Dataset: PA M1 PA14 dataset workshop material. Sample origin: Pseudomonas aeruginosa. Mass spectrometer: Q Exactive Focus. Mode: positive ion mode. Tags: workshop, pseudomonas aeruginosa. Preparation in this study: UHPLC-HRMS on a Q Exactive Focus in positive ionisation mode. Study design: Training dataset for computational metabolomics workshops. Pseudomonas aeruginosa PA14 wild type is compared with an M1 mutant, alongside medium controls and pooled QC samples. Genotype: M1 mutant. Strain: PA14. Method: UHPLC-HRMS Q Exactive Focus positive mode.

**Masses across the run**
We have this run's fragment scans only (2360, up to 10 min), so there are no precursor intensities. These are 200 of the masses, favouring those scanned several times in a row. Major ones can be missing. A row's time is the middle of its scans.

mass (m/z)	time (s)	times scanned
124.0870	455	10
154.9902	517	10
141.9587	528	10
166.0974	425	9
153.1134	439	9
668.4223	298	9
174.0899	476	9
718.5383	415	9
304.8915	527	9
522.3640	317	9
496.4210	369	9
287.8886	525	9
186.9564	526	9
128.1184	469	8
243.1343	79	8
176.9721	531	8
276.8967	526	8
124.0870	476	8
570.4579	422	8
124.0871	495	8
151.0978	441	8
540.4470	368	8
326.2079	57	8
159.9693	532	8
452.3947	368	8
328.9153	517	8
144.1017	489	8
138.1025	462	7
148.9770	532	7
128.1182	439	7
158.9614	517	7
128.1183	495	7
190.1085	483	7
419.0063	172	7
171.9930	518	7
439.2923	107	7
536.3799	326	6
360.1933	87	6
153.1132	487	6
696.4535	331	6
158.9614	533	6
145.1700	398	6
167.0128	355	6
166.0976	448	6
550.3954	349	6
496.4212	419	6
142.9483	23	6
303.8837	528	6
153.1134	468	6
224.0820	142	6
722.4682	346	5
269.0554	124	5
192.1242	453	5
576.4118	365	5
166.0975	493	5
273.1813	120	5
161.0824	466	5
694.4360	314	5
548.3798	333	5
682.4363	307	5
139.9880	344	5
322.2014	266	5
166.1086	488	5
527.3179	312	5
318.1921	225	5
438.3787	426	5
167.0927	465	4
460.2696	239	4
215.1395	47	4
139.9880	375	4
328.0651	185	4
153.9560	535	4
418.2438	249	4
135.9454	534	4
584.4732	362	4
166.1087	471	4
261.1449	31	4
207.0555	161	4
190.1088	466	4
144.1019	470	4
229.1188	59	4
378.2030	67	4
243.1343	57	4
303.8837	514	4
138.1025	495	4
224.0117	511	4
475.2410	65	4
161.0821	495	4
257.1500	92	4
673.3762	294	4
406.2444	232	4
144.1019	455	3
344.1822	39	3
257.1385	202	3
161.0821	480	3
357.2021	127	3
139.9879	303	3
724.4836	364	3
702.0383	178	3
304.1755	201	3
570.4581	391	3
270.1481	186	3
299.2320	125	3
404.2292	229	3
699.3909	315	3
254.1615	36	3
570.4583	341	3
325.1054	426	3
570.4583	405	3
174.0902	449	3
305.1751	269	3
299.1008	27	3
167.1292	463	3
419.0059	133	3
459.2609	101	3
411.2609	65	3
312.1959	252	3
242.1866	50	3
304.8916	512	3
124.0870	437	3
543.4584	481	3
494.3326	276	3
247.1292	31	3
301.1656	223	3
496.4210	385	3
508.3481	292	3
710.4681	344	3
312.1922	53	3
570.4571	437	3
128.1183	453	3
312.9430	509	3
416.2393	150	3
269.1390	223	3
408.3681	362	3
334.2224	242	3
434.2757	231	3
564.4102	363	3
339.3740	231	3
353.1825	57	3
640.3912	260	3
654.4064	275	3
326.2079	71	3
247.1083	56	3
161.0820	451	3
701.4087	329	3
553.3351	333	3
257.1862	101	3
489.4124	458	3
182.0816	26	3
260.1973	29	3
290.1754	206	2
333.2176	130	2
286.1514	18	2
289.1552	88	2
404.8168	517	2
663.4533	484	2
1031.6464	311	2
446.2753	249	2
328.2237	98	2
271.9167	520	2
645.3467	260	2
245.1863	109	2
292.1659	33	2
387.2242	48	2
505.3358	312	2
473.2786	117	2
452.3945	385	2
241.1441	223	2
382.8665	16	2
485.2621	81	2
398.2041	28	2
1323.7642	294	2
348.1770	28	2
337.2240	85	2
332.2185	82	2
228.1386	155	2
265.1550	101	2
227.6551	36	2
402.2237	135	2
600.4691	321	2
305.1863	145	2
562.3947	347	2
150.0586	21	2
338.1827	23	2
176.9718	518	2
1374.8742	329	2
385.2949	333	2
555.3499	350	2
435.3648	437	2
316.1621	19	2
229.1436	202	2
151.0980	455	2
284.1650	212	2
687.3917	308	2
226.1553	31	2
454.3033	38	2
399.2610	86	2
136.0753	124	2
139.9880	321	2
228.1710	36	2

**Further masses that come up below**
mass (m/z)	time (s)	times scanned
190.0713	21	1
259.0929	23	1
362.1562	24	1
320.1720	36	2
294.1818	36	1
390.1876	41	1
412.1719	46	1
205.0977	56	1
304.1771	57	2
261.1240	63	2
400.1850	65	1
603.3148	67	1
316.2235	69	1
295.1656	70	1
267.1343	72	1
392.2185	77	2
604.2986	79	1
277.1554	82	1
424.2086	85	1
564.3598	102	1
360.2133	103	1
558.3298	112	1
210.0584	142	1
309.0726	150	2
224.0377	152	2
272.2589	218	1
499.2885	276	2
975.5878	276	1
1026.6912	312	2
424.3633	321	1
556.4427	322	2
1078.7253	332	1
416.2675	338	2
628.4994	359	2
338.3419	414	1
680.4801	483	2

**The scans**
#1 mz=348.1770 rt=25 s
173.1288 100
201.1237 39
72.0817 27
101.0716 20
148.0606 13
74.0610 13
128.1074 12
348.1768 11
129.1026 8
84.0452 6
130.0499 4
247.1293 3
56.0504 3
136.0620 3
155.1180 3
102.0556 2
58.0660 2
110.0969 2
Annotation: [M+H]+ of C14H25N3O7; a weak lead is Thr-Val-Glu, CC(C)C(NC(=O)C(N)C(C)O)C(=O)NC(CCC(=O)O)C(=O)O or something close to it. (p = 0.53).
Fragment ions:
348.1768: precursor
201.1237: C9H17N2O3+
173.1288: C8H17N2O2+
148.0606: C5H10NO4+
130.0499: C5H8NO3+
129.1026: C6H13N2O+
128.1074: C7H14NO+
101.0716: C4H9N2O+
84.0452: C4H6NO+
74.0610: C3H8NO+
72.0817: C4H10N+

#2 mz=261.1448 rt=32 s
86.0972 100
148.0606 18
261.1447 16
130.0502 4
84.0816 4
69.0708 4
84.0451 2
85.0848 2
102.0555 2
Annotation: [M+H]+ of Leu-Glu (C11H20N2O5); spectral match. O=C(NC(CCC(=O)O)C(=O)O)C(N)CC(C)C Ambiguous: Isoleucylglutamate (CCC(C)C(N)C(=O)NC(CCC(=O)O)C(=O)O) fits too. Class: Organic acids and derivatives / Carboxylic acids and derivatives.
Fragment ions:
261.1447: precursor
148.0606: C5H10NO4+
130.0502: C5H8NO3+
102.0555: C4H8NO2+
86.0972: C5H12N+
84.0816: C5H10N+
84.0451: C4H6NO+
69.0708: C5H9+

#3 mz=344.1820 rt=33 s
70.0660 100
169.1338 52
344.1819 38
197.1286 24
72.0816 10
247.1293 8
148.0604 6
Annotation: [M+H]+ of C15H25N3O6; probably Pro-Val-Glu, CC(C)C(NC(=O)C1CCCN1)C(=O)NC(CCC(=O)O)C(=O)O or a near isomer. (p = 0.73).
Fragment ions:
344.1819: precursor
247.1293: C10H19N2O5+ loss of C5H7NO
197.1286: C10H17N2O2+
169.1338: C9H17N2O+
148.0604: C5H10NO4+
72.0816: C4H10N+
70.0660: C4H8N+

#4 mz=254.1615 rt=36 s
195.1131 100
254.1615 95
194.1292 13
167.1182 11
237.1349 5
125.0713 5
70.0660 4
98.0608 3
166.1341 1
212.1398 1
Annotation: [M+H]+ of C11H19N5O2; a weak lead is Verpacamide A, NC(N)=NCCCC1NC(=O)C2CCCN2C1=O or something close to it. (p = 0.60). Likely class: Carboxylic acids and derivatives.
Fragment ions:
254.1615: precursor
237.1349: C11H17N4O2+ loss of NH3
195.1131: C10H15N2O2+ loss of CH5N3
194.1292: C10H16N3O+ loss of CH4N2O
167.1182: C9H15N2O+ loss of C2H5N3O
125.0713: C6H9N2O+
70.0660: C4H8N+

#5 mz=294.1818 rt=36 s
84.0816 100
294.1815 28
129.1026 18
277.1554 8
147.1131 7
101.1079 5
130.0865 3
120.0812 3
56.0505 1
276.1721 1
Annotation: [M+H]+ of C15H23N3O3; a weak lead is Lysylphenylalanine, NCCCCC(N)C(=O)NC(Cc1ccccc1)C(=O)O or something close to it. (p = 0.59). Likely class: Carboxylic acids and derivatives.
Fragment ions:
294.1815: precursor
277.1554: C15H21N2O3+ loss of NH3
147.1131: C6H15N2O2+
129.1026: C6H13N2O+
101.1079: C5H13N2+
84.0816: C5H10N+

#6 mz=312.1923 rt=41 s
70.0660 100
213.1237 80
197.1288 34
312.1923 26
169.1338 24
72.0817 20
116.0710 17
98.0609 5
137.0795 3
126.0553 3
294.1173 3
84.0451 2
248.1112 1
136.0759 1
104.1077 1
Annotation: C15H25N3O4, seen as [M+H]+. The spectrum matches Val-pro-pro, CC(C)C(N)C(=O)N1CCCC1C(=O)N1CCCC1C(=O)O (MSI level 2).
Fragment ions:
312.1923: precursor
213.1237: C10H17N2O3+ loss of C5H9NO
197.1288: C10H17N2O2+
169.1338: C9H17N2O+
116.0710: C5H10NO2+
72.0817: C4H10N+ valine immonium
70.0660: C4H8N+ pyrrolinium (proline/pyrrolidine immonium)

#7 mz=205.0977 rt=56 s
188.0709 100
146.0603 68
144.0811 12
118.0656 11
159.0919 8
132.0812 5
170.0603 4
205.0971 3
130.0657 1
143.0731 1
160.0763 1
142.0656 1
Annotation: Putatively Tryptophan (C11H12N2O2, [M+H]+): NC(Cc1c[nH]c2ccccc12)C(=O)O The spectrum does not separate it from O=C(O)CNCc1c[nH]c2ccccc12.
Fragment ions:
205.0971: precursor
188.0709: C11H10NO2+ loss of NH3
170.0603: C11H8NO+ loss of H2O + NH3
160.0763: C10H10NO+ loss of CH3NO
159.0919: C10H11N2+ loss of CH2O2
146.0603: C9H8NO+ loss of C2H5NO
144.0811: C10H10N+ loss of CH3NO2
142.0656: C10H8N+ loss of CH5NO2
132.0812: C9H10N+ loss of C2H3NO2
130.0657: C9H8N+ loss of C2H5NO2
118.0656: C8H8N+ loss of C3H5NO2

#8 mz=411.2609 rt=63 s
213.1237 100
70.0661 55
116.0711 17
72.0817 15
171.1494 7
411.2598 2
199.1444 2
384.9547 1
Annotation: [M+H]+ of C20H34N4O5; probably CC(C)C(N)C(=O)NC(C(=O)N1CCCC1C(=O)N1CCCC1C(=O)O)C(C)C or a near isomer. (p = 0.76). Likely class: Polypeptides.
Fragment ions:
411.2598: precursor
213.1237: C10H17N2O3+
171.1494: C9H19N2O+
116.0711: C5H10NO2+
72.0817: C4H10N+
70.0661: C4H8N+

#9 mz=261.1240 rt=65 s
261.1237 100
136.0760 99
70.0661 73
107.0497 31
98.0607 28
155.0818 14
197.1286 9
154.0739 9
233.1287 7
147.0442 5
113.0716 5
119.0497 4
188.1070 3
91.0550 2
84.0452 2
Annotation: [M+H]+, C14H16N2O3, C12CCCN1C(=O)C(Cc1ccc(O)cc1)NC2=O, cyclo(tyrosyl-prolyl) [level 2]. Belongs to Organic acids and derivatives > Carboxylic acids and derivatives.
Fragment ions:
261.1237: precursor
233.1287: C13H17N2O2+ loss of CO
188.1070: C12H14NO+ loss of C2H3NO2
155.0818: C7H11N2O2+
147.0442: C9H7O2+
136.0760: C8H10NO+ tyrosine immonium
119.0497: C8H7O+
113.0716: C5H9N2O+
107.0497: C7H7O+ hydroxybenzyl
98.0607: C5H8NO+
70.0661: C4H8N+ pyrrolinium (proline/pyrrolidine immonium)

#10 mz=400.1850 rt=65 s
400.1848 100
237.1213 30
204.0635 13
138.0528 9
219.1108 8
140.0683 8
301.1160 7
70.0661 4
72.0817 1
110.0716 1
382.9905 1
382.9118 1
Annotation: [M+Na]+ of C19H27N3O5; a weak lead is Val-Pro-Tyr, CC(C)C(N)C(=O)N1CCCC1C(=O)NC(Cc1ccc(O)cc1)C(=O)O or something close to it. (p = 0.61). Likely class: Carboxylic acids and derivatives.
Fragment ions:
400.1848: precursor
301.1160: C14H18N2NaO4+ loss of C5H9NO
237.1213: C10H18N2NaO3+
219.1108: C10H16N2NaO2+
204.0635: C9H11NNaO3+
140.0683: C5H11NNaO2+
138.0528: C5H9NNaO2+
70.0661: C4H8N+

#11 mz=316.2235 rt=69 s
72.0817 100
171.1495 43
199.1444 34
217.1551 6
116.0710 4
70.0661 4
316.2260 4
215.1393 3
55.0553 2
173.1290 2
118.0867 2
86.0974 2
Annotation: [M+H]+ of C15H29N3O4; probably CC(C)C(N)C(=O)NC(C(=O)NC(C(=O)O)C(C)C)C(C)C or a near isomer. (p = 0.71). Likely class: Polypeptides.
Fragment ions:
316.2260: precursor
217.1551: C10H21N2O3+ loss of C5H9NO
199.1444: C10H19N2O2+
171.1495: C9H19N2O+
72.0817: C4H10N+

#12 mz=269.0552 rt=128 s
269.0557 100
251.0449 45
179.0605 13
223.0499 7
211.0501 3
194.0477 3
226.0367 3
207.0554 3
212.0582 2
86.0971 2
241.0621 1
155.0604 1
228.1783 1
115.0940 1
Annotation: Likely Phenazine-1,6-dicarboxylic acid, O=C(O)c1cccc2nc3c(C(=O)O)cccc3nc12 (C14H8N2O4, [M+H]+). (p = 0.76).
Fragment ions:
269.0557: precursor
223.0499: C13H7N2O2+ loss of CH2O2
211.0501: C12H7N2O2+ loss of C2H2O2
207.0554: C13H7N2O+ loss of CH2O3
179.0605: C12H7N2+ loss of C2H2O4
Candidates for C14H8N2O4 [M+H]+, with the chance of each:
Phenazine-1,6-dicarboxylic acid, O=C(O)c1cccc2nc3c(C(=O)O)cccc3nc12: 0.76
none of these: 0.24

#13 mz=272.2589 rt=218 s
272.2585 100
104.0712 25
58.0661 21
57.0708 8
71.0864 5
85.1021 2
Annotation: [M+H]+ of C16H33NO2; probably 2-(Dodecyldimethylammonio)acetate, CCCCCCCCCCCC[N+](C)(C)CC(=O)[O-] or a near isomer. (p = 0.82). Likely class: Carboxylic acids and derivatives.
Fragment ions:
272.2585: precursor
104.0712: C4H10NO2+
85.1021: C6H13+
71.0864: C5H11+
58.0661: C3H8N+
57.0708: C4H9+

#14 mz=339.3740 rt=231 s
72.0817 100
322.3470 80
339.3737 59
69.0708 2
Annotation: [M+H]+ of C22H46N2; probably N'-[(Z)-octadec-9-enyl]butane-1,4-diamine, CCCCCCCCC=CCCCCCCCCNCCCCN or a near isomer. (p = 0.76). Likely class: Organonitrogen compounds.
Fragment ions:
339.3737: precursor
322.3470: C22H44N+ loss of NH3
72.0817: C4H10N+

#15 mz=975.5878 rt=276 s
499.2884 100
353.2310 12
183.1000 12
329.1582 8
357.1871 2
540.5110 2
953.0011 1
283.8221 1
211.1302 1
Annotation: [2M+Na]+ of C24H44O9; a weak lead is CCCCCCCC(CC(=O)O)OC(=O)CC(CCCCC)OC1OC(C)C(O)C(O)C1O or something close to it. Another ion of the same compound would help confirm this. (p = 0.52).
Fragment ions:
499.2884: C24H44NaO9+
353.2310: C18H34NaO5+
329.1582: C14H26NaO7+
183.1000: C8H16NaO3+

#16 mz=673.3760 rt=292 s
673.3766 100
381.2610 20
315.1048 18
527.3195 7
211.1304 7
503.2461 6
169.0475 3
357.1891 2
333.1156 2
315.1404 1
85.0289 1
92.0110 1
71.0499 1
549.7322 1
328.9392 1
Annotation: [M+Na]+ of C32H58O13; a weak lead is Rha-Rha-C10-C10, CCCCCCCC(CC(=O)O)OC(=O)CC(CCCCCCC)OC1OC(C)C(O)C(O)C1OC1OC(C)C(O)C(O)C1O or something close to it. (p = 0.65). Likely class: Fatty Acyls.
Fragment ions:
673.3766: precursor
527.3195: C26H48NaO9+
503.2461: C22H40NaO11+
381.2610: C20H38NaO5+
357.1891: C16H30NaO7+
333.1156: C12H22NaO9+
315.1048: C12H20NaO8+
211.1304: C10H20NaO3+
169.0475: C6H10NaO4+

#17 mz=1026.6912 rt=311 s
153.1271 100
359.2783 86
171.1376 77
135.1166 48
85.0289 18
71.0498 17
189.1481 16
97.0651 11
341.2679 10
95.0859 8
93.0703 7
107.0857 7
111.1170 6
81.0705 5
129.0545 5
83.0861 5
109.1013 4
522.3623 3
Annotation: [2M+NH4]+ of C26H48O9; probably Rha-C10-C10, CCCCCCCC(CC(=O)O)OC(=O)CC(CCCCCCC)OC1OC(C)C(O)C(O)C1O or a near isomer. (p = 0.72). Likely class: Fatty Acyls. Another ion of the same compound would help confirm this.
Fragment ions:
189.1481: C10H21O3+
171.1376: C10H19O2+
153.1271: C10H17O+
135.1166: C10H15+
129.0545: C6H9O3+
111.1170: C8H15+
107.0857: C8H11+
97.0651: C6H9O+
95.0859: C7H11+
93.0703: C7H9+
85.0289: C4H5O2+
83.0861: C6H11+
81.0705: C6H9+
71.0498: C4H7O+

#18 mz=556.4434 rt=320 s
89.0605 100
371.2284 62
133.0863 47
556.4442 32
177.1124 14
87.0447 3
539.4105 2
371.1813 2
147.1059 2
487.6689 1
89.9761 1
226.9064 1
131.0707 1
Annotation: [M+NH4]+ of C28H58O9; probably Octaethylene glycol monododecyl ether, CCCCCCCCCCCCOCCOCCOCCOCCOCCOCCOCCOCCO or a near isomer. (p = 0.75). Likely class: Organooxygen compounds.
Fragment ions:
556.4442: precursor
371.2284: C16H35O9+
177.1124: C8H17O4+
133.0863: C6H13O3+
89.0605: C4H9O2+

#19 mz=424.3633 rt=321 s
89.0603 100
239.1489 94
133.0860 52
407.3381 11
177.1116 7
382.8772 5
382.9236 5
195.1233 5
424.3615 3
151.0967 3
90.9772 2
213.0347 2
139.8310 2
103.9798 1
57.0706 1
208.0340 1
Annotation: [M+NH4]+ of C22H46O6; probably Laureth-5, CCCCCCCCCCCCOCCOCCOCCOCCOCCO or a near isomer. (p = 0.77). Likely class: Organooxygen compounds.
Fragment ions:
424.3615: precursor
407.3381: C22H47O6+ loss of NH3
239.1489: C10H23O6+
195.1233: C8H19O5+
Candidates for C22H46O6 [M+NH4]+, with the chance of each:
Laureth-5, CCCCCCCCCCCCOCCOCCOCCOCCOCCO: 0.41
CCCCCCCCCCC(C)OCCOCCOCCOCCOCCO: 0.17
CCCCCCCCCC(CC)OCCOCCOCCOCCOCCO: 0.09
CCCCCCCC(CCCC)OCCOCCOCCOCCOCCO: 0.04
none of these: 0.29

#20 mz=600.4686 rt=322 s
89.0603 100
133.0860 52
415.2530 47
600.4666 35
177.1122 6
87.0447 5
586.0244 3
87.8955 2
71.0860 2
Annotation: [M+NH4]+ of C30H62O10; probably Polidocanol, CCCCCCCCCCCCOCCOCCOCCOCCOCCOCCOCCOCCOCCO or a near isomer. (p = 0.85). Likely class: Organooxygen compounds.
Fragment ions:
600.4666: precursor
177.1122: C8H17O4+
133.0860: C6H13O3+
89.0603: C4H9O2+
87.0447: C4H7O2+

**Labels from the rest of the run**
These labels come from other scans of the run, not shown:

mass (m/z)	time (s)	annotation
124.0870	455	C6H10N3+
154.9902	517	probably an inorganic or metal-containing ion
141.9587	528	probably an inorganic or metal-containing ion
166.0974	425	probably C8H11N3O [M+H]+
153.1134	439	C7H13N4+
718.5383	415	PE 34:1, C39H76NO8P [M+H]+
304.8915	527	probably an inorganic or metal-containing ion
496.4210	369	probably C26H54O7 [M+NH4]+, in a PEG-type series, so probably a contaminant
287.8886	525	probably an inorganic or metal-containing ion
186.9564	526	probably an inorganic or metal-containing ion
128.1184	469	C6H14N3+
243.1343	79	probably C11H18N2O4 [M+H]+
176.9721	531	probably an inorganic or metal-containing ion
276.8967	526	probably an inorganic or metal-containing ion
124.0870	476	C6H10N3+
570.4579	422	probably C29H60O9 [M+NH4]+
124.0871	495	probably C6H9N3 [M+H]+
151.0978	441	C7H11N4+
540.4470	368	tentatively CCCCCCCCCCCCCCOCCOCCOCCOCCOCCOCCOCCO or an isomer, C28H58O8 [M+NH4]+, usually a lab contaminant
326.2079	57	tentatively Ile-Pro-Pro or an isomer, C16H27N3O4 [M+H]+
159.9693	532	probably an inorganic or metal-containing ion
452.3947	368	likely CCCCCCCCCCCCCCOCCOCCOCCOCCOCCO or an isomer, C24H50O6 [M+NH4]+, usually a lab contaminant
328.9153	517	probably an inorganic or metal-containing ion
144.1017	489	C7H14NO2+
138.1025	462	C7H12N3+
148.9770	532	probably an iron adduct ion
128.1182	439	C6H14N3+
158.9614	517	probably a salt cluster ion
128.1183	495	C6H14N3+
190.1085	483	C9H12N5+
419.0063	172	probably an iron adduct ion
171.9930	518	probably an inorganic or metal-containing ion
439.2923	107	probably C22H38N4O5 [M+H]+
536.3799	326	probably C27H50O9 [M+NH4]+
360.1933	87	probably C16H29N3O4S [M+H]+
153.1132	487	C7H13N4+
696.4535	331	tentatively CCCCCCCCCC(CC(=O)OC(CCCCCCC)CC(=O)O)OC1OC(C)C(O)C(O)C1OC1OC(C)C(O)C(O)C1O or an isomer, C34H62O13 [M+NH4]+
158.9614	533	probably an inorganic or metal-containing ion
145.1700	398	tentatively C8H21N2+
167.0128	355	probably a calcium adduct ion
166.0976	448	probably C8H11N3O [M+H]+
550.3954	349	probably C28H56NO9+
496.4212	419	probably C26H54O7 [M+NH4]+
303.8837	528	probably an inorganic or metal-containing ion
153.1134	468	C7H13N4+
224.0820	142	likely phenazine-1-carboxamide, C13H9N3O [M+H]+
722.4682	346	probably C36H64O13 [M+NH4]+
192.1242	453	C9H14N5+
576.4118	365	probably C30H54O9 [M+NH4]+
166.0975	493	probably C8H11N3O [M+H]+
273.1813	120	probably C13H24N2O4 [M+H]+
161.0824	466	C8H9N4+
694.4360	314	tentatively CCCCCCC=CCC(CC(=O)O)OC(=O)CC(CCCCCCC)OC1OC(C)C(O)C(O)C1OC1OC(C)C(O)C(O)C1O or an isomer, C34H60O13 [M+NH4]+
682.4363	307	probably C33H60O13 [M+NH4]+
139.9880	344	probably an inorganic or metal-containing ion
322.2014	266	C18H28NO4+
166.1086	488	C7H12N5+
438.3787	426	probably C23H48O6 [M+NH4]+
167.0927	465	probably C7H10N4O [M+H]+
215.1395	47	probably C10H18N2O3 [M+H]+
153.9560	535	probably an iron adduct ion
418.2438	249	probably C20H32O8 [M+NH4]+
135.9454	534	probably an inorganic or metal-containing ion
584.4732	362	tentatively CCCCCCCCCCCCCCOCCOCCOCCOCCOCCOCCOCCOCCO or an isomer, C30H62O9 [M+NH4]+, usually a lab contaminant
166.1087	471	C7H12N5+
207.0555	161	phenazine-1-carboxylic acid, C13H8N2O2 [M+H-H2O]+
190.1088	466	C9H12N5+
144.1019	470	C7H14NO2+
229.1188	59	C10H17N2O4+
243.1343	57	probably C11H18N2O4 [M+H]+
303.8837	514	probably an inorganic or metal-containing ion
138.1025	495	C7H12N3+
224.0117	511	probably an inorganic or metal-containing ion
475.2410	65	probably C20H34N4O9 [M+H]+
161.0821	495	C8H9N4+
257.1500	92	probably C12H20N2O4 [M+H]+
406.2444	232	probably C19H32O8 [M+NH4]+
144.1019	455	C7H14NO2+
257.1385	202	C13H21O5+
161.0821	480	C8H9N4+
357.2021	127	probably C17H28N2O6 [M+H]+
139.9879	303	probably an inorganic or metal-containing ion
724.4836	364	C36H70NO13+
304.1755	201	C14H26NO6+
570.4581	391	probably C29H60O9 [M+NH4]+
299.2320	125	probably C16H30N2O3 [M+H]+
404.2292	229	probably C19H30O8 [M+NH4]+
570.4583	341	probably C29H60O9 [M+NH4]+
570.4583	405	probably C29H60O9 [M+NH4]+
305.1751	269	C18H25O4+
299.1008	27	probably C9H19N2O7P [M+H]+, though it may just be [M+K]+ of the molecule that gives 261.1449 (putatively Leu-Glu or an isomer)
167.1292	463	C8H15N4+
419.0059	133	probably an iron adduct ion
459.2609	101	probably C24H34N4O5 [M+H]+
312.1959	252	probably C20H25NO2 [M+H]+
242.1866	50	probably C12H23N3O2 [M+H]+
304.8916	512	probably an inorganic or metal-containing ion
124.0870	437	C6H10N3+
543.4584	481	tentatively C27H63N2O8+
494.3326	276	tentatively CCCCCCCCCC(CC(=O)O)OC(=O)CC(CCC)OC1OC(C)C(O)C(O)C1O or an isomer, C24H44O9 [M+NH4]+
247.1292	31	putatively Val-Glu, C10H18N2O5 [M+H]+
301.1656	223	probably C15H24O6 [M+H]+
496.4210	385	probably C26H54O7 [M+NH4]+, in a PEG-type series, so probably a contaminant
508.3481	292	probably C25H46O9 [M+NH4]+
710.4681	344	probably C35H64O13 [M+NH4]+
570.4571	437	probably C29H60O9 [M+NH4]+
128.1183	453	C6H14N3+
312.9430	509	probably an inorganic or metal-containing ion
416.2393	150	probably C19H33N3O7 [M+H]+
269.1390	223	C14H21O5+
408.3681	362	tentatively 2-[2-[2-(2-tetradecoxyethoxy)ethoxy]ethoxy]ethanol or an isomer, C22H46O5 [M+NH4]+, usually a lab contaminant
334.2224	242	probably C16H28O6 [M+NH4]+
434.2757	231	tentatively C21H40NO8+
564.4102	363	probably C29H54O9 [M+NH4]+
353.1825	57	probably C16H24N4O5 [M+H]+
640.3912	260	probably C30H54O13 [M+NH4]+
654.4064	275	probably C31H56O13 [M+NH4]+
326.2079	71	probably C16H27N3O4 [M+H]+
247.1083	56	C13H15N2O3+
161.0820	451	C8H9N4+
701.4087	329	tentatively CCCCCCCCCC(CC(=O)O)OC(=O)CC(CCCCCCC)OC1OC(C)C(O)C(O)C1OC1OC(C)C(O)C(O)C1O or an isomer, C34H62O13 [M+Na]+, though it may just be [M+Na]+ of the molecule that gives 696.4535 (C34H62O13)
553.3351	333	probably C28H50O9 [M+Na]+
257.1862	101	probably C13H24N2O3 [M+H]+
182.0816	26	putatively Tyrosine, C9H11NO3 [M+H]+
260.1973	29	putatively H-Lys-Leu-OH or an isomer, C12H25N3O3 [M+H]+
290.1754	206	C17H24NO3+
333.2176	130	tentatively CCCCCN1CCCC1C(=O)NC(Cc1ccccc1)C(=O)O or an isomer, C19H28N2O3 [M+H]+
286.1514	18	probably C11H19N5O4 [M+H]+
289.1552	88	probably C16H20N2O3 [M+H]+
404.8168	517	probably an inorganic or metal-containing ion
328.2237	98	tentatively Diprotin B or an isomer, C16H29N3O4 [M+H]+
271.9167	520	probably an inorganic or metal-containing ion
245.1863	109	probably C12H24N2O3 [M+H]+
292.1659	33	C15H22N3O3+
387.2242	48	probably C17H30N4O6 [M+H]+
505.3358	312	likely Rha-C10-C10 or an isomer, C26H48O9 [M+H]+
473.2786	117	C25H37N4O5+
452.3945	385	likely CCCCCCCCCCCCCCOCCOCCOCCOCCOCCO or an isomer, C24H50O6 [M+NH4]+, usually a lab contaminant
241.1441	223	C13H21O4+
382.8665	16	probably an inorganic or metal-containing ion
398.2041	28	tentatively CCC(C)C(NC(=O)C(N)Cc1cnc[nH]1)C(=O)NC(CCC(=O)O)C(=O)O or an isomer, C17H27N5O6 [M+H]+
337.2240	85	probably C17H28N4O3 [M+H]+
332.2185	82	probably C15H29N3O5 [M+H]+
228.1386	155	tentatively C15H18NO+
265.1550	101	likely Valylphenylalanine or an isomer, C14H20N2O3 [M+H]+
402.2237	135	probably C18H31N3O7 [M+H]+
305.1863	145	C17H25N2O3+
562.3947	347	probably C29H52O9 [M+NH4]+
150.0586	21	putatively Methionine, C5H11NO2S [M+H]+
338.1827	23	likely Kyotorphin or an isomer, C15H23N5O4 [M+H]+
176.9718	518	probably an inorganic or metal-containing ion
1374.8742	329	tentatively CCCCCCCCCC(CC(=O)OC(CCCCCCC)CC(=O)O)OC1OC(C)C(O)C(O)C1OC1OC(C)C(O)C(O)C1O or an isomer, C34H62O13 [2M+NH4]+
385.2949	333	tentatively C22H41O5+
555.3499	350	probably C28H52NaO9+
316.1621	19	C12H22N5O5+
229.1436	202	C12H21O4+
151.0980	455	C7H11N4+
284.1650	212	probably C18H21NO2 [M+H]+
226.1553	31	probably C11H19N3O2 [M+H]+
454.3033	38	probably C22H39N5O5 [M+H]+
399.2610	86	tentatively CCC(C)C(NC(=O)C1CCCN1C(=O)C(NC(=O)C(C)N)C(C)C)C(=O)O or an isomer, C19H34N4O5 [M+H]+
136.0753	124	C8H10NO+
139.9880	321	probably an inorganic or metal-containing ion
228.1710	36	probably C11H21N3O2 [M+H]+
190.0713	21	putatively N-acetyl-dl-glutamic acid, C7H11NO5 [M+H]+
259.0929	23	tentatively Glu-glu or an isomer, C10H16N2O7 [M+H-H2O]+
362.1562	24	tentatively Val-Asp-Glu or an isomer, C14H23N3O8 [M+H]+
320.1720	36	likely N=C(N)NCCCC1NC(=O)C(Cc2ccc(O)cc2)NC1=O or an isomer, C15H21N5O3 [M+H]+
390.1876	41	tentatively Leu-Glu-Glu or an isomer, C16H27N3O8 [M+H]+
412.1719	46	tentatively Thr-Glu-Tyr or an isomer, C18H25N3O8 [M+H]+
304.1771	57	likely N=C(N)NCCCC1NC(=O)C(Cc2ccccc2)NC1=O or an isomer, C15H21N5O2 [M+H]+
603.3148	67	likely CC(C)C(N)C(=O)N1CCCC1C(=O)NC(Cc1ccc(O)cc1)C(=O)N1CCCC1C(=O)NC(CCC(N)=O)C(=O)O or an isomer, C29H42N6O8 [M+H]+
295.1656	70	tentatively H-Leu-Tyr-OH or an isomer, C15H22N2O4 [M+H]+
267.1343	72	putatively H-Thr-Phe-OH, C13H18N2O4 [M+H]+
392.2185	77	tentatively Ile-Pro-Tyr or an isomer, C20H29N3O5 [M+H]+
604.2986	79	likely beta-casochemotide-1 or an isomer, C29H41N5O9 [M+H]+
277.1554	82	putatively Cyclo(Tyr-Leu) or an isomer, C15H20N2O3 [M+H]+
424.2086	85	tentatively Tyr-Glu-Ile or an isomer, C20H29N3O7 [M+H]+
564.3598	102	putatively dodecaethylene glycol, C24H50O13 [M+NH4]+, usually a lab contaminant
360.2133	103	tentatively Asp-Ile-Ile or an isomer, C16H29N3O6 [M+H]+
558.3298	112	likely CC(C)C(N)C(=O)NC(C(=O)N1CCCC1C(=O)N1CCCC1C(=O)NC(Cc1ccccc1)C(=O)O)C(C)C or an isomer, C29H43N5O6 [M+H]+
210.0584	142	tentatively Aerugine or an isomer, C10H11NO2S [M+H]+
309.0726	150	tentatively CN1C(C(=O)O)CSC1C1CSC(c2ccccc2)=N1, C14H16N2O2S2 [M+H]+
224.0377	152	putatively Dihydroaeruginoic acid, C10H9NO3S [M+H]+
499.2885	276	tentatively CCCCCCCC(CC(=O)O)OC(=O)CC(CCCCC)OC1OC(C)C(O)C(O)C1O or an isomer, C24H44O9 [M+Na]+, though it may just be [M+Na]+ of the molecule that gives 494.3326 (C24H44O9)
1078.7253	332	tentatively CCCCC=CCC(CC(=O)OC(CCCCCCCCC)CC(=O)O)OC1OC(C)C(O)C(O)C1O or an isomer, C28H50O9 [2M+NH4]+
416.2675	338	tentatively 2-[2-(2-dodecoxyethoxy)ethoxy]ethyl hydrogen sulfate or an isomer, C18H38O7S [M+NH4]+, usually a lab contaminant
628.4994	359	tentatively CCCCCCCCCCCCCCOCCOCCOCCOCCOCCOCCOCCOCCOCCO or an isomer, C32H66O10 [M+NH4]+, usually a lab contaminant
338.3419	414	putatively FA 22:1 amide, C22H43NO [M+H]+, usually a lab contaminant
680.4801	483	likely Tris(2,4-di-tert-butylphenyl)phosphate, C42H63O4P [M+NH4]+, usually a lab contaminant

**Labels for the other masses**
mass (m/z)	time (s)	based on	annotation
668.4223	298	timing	probably [M+NH4]+ of the molecule that gives 673.3762 (tentatively Rha-Rha-C10-C10 or an isomer)
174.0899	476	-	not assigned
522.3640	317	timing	probably [M+NH4]+ of the molecule that gives 505.3358 (likely Rha-C10-C10 or an isomer)
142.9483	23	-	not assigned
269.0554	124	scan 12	likely Phenazine-1,6-dicarboxylic acid, C14H8N2O4 [M+H]+
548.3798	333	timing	probably [M+NH4]+ of the molecule that gives 1078.7253 (C28H50O9)
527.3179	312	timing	probably [M+Na]+ of the molecule that gives 505.3358 (likely Rha-C10-C10 or an isomer)
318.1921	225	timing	probably [M+NH4]+ of the molecule that gives 301.1656 (C15H24O6)
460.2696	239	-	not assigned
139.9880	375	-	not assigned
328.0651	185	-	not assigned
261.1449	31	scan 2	putatively Leu-Glu or an isomer, C11H20N2O5 [M+H]+
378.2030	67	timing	probably [M+H]+ of the molecule that gives 400.1850 (tentatively Val-Pro-Tyr or an isomer)
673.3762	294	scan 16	tentatively Rha-Rha-C10-C10 or an isomer, C32H58O13 [M+Na]+
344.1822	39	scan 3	likely Pro-Val-Glu or an isomer, C15H25N3O6 [M+H]+
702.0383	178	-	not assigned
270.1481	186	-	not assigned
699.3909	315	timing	probably [M+Na]+ of the molecule that gives 694.4360 (C34H60O13)
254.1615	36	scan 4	tentatively Verpacamide A or an isomer, C11H19N5O2 [M+H]+
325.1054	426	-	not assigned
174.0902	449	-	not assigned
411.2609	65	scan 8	likely CC(C)C(N)C(=O)NC(C(=O)N1CCCC1C(=O)N1CCCC1C(=O)O)C(C)C or an isomer, C20H34N4O5 [M+H]+
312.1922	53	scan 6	putatively Val-pro-pro, C15H25N3O4 [M+H]+
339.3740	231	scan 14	likely N'-[(Z)-octadec-9-enyl]butane-1,4-diamine or an isomer, C22H46N2 [M+H]+
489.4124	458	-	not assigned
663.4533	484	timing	probably [M+H]+ of the molecule that gives 680.4801 (likely Tris(2,4-di-tert-butylphenyl)phosphate), usually a lab contaminant
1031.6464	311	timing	probably [2M+Na]+ of the molecule that gives 505.3358 (likely Rha-C10-C10 or an isomer)
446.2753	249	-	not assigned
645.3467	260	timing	probably [M+Na]+ of the molecule that gives 640.3912 (C30H54O13)
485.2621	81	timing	probably [2M+H]+ of the molecule that gives 243.1343 (C11H18N2O4)
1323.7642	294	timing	probably [2M+Na]+ of the molecule that gives 673.3762 (tentatively Rha-Rha-C10-C10 or an isomer)
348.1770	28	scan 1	tentatively Thr-Val-Glu or an isomer, C14H25N3O7 [M+H]+
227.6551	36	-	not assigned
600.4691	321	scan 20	likely Polidocanol or an isomer, C30H62O10 [M+NH4]+, usually a lab contaminant
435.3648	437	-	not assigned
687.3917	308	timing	probably [M+Na]+ of the molecule that gives 682.4363 (C33H60O13)
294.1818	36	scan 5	tentatively Lysylphenylalanine or an isomer, C15H23N3O3 [M+H]+
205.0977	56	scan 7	putatively Tryptophan or an isomer, C11H12N2O2 [M+H]+
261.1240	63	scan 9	putatively cyclo(tyrosyl-prolyl), C14H16N2O3 [M+H]+
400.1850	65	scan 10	tentatively Val-Pro-Tyr or an isomer, C19H27N3O5 [M+Na]+
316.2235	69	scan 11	likely CC(C)C(N)C(=O)NC(C(=O)NC(C(=O)O)C(C)C)C(C)C or an isomer, C15H29N3O4 [M+H]+
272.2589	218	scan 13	likely 2-(Dodecyldimethylammonio)acetate or an isomer, C16H33NO2 [M+H]+, usually a lab contaminant
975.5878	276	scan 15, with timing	tentatively CCCCCCCC(CC(=O)O)OC(=O)CC(CCCCC)OC1OC(C)C(O)C(O)C1O or an isomer, C24H44O9 [2M+Na]+, though it may just be [2M+Na]+ of the molecule that gives 494.3326 (C24H44O9)
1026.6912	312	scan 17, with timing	probably [2M+NH4]+ of the molecule that gives 505.3358 (likely Rha-C10-C10 or an isomer)
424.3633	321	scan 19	likely Laureth-5 or an isomer, C22H46O6 [M+NH4]+, usually a lab contaminant
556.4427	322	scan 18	likely Octaethylene glycol monododecyl ether or an isomer, C28H58O9 [M+NH4]+, usually a lab contaminant

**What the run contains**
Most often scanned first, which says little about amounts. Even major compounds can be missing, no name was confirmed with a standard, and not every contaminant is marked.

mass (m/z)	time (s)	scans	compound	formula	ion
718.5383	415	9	PE 34:1	C39H76NO8P	[M+H]+
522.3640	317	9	likely Rha-C10-C10 or an isomer	C26H48O9	probably [M+NH4]+
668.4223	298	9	tentatively Rha-Rha-C10-C10 or an isomer	C32H58O13	probably [M+NH4]+
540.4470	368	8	tentatively CCCCCCCCCCCCCCOCCOCCOCCOCCOCCOCCOCCO or an isomer, usually a lab contaminant	C28H58O8	[M+NH4]+
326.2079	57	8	tentatively Ile-Pro-Pro or an isomer	C16H27N3O4	[M+H]+
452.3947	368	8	likely CCCCCCCCCCCCCCOCCOCCOCCOCCOCCO or an isomer, usually a lab contaminant	C24H50O6	[M+NH4]+
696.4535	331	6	tentatively CCCCCCCCCC(CC(=O)OC(CCCCCCC)CC(=O)O)OC1OC(C)C(O)C(O)C1OC1OC(C)C(O)C(O)C1O or an isomer	C34H62O13	[M+NH4]+
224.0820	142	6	likely phenazine-1-carboxamide	C13H9N3O	[M+H]+
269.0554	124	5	likely Phenazine-1,6-dicarboxylic acid	C14H8N2O4	[M+H]+
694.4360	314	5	tentatively CCCCCCC=CCC(CC(=O)O)OC(=O)CC(CCCCCCC)OC1OC(C)C(O)C(O)C1OC1OC(C)C(O)C(O)C1O or an isomer	C34H60O13	[M+NH4]+
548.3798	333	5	tentatively CCCCC=CCC(CC(=O)OC(CCCCCCCCC)CC(=O)O)OC1OC(C)C(O)C(O)C1O or an isomer	C28H50O9	probably [M+NH4]+
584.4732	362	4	tentatively CCCCCCCCCCCCCCOCCOCCOCCOCCOCCOCCOCCOCCO or an isomer, usually a lab contaminant	C30H62O9	[M+NH4]+
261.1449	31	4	putatively Leu-Glu or an isomer	C11H20N2O5	[M+H]+
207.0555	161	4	phenazine-1-carboxylic acid	C13H8N2O2	[M+H-H2O]+
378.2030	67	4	tentatively Val-Pro-Tyr or an isomer	C19H27N3O5	probably [M+H]+
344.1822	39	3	likely Pro-Val-Glu or an isomer	C15H25N3O6	[M+H]+
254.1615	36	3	tentatively Verpacamide A or an isomer	C11H19N5O2	[M+H]+
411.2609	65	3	likely CC(C)C(N)C(=O)NC(C(=O)N1CCCC1C(=O)N1CCCC1C(=O)O)C(C)C or an isomer	C20H34N4O5	[M+H]+
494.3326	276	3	tentatively CCCCCCCCCC(CC(=O)O)OC(=O)CC(CCC)OC1OC(C)C(O)C(O)C1O or an isomer	C24H44O9	[M+NH4]+
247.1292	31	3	putatively Val-Glu	C10H18N2O5	[M+H]+
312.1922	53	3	putatively Val-pro-pro	C15H25N3O4	[M+H]+
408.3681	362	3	tentatively 2-[2-[2-(2-tetradecoxyethoxy)ethoxy]ethoxy]ethanol or an isomer, usually a lab contaminant	C22H46O5	[M+NH4]+
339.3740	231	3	likely N'-[(Z)-octadec-9-enyl]butane-1,4-diamine or an isomer	C22H46N2	[M+H]+
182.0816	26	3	putatively Tyrosine	C9H11NO3	[M+H]+
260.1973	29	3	putatively H-Lys-Leu-OH or an isomer	C12H25N3O3	[M+H]+
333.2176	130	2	tentatively CCCCCN1CCCC1C(=O)NC(Cc1ccccc1)C(=O)O or an isomer	C19H28N2O3	[M+H]+
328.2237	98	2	tentatively Diprotin B or an isomer	C16H29N3O4	[M+H]+
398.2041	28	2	tentatively CCC(C)C(NC(=O)C(N)Cc1cnc[nH]1)C(=O)NC(CCC(=O)O)C(=O)O or an isomer	C17H27N5O6	[M+H]+
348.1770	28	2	tentatively Thr-Val-Glu or an isomer	C14H25N3O7	[M+H]+
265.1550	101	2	likely Valylphenylalanine or an isomer	C14H20N2O3	[M+H]+
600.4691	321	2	likely Polidocanol or an isomer, usually a lab contaminant	C30H62O10	[M+NH4]+
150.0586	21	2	putatively Methionine	C5H11NO2S	[M+H]+
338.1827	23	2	likely Kyotorphin or an isomer	C15H23N5O4	[M+H]+
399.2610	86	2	tentatively CCC(C)C(NC(=O)C1CCCN1C(=O)C(NC(=O)C(C)N)C(C)C)C(=O)O or an isomer	C19H34N4O5	[M+H]+
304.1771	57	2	likely N=C(N)NCCCC1NC(=O)C(Cc2ccccc2)NC1=O or an isomer	C15H21N5O2	[M+H]+
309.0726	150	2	tentatively CN1C(C(=O)O)CSC1C1CSC(c2ccccc2)=N1	C14H16N2O2S2	[M+H]+
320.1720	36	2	likely N=C(N)NCCCC1NC(=O)C(Cc2ccc(O)cc2)NC1=O or an isomer	C15H21N5O3	[M+H]+
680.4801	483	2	likely Tris(2,4-di-tert-butylphenyl)phosphate, usually a lab contaminant	C42H63O4P	[M+NH4]+
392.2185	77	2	tentatively Ile-Pro-Tyr or an isomer	C20H29N3O5	[M+H]+
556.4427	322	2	likely Octaethylene glycol monododecyl ether or an isomer, usually a lab contaminant	C28H58O9	[M+NH4]+
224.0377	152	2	putatively Dihydroaeruginoic acid	C10H9NO3S	[M+H]+
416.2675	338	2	tentatively 2-[2-(2-dodecoxyethoxy)ethoxy]ethyl hydrogen sulfate or an isomer, usually a lab contaminant	C18H38O7S	[M+NH4]+
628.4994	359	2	tentatively CCCCCCCCCCCCCCOCCOCCOCCOCCOCCOCCOCCOCCOCCO or an isomer, usually a lab contaminant	C32H66O10	[M+NH4]+
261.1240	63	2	putatively cyclo(tyrosyl-prolyl)	C14H16N2O3	[M+H]+
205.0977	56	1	putatively Tryptophan or an isomer	C11H12N2O2	[M+H]+
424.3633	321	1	likely Laureth-5 or an isomer, usually a lab contaminant	C22H46O6	[M+NH4]+
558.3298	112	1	likely CC(C)C(N)C(=O)NC(C(=O)N1CCCC1C(=O)N1CCCC1C(=O)NC(Cc1ccccc1)C(=O)O)C(C)C or an isomer	C29H43N5O6	[M+H]+
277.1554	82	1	putatively Cyclo(Tyr-Leu) or an isomer	C15H20N2O3	[M+H]+
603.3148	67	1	likely CC(C)C(N)C(=O)N1CCCC1C(=O)NC(Cc1ccc(O)cc1)C(=O)N1CCCC1C(=O)NC(CCC(N)=O)C(=O)O or an isomer	C29H42N6O8	[M+H]+
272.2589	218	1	likely 2-(Dodecyldimethylammonio)acetate or an isomer, usually a lab contaminant	C16H33NO2	[M+H]+
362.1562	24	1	tentatively Val-Asp-Glu or an isomer	C14H23N3O8	[M+H]+
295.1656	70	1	tentatively H-Leu-Tyr-OH or an isomer	C15H22N2O4	[M+H]+
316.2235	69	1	likely CC(C)C(N)C(=O)NC(C(=O)NC(C(=O)O)C(C)C)C(C)C or an isomer	C15H29N3O4	[M+H]+
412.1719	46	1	tentatively Thr-Glu-Tyr or an isomer	C18H25N3O8	[M+H]+
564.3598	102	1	putatively dodecaethylene glycol, usually a lab contaminant	C24H50O13	[M+NH4]+
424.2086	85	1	tentatively Tyr-Glu-Ile or an isomer	C20H29N3O7	[M+H]+
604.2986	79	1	likely beta-casochemotide-1 or an isomer	C29H41N5O9	[M+H]+
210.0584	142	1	tentatively Aerugine or an isomer	C10H11NO2S	[M+H]+
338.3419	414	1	putatively FA 22:1 amide, usually a lab contaminant	C22H43NO	[M+H]+
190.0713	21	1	putatively N-acetyl-dl-glutamic acid	C7H11NO5	[M+H]+
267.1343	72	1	putatively H-Thr-Phe-OH	C13H18N2O4	[M+H]+
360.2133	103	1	tentatively Asp-Ile-Ile or an isomer	C16H29N3O6	[M+H]+
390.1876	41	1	tentatively Leu-Glu-Glu or an isomer	C16H27N3O8	[M+H]+
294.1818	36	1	tentatively Lysylphenylalanine or an isomer	C15H23N3O3	[M+H]+
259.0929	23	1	tentatively Glu-glu or an isomer	C10H16N2O7	[M+H-H2O]+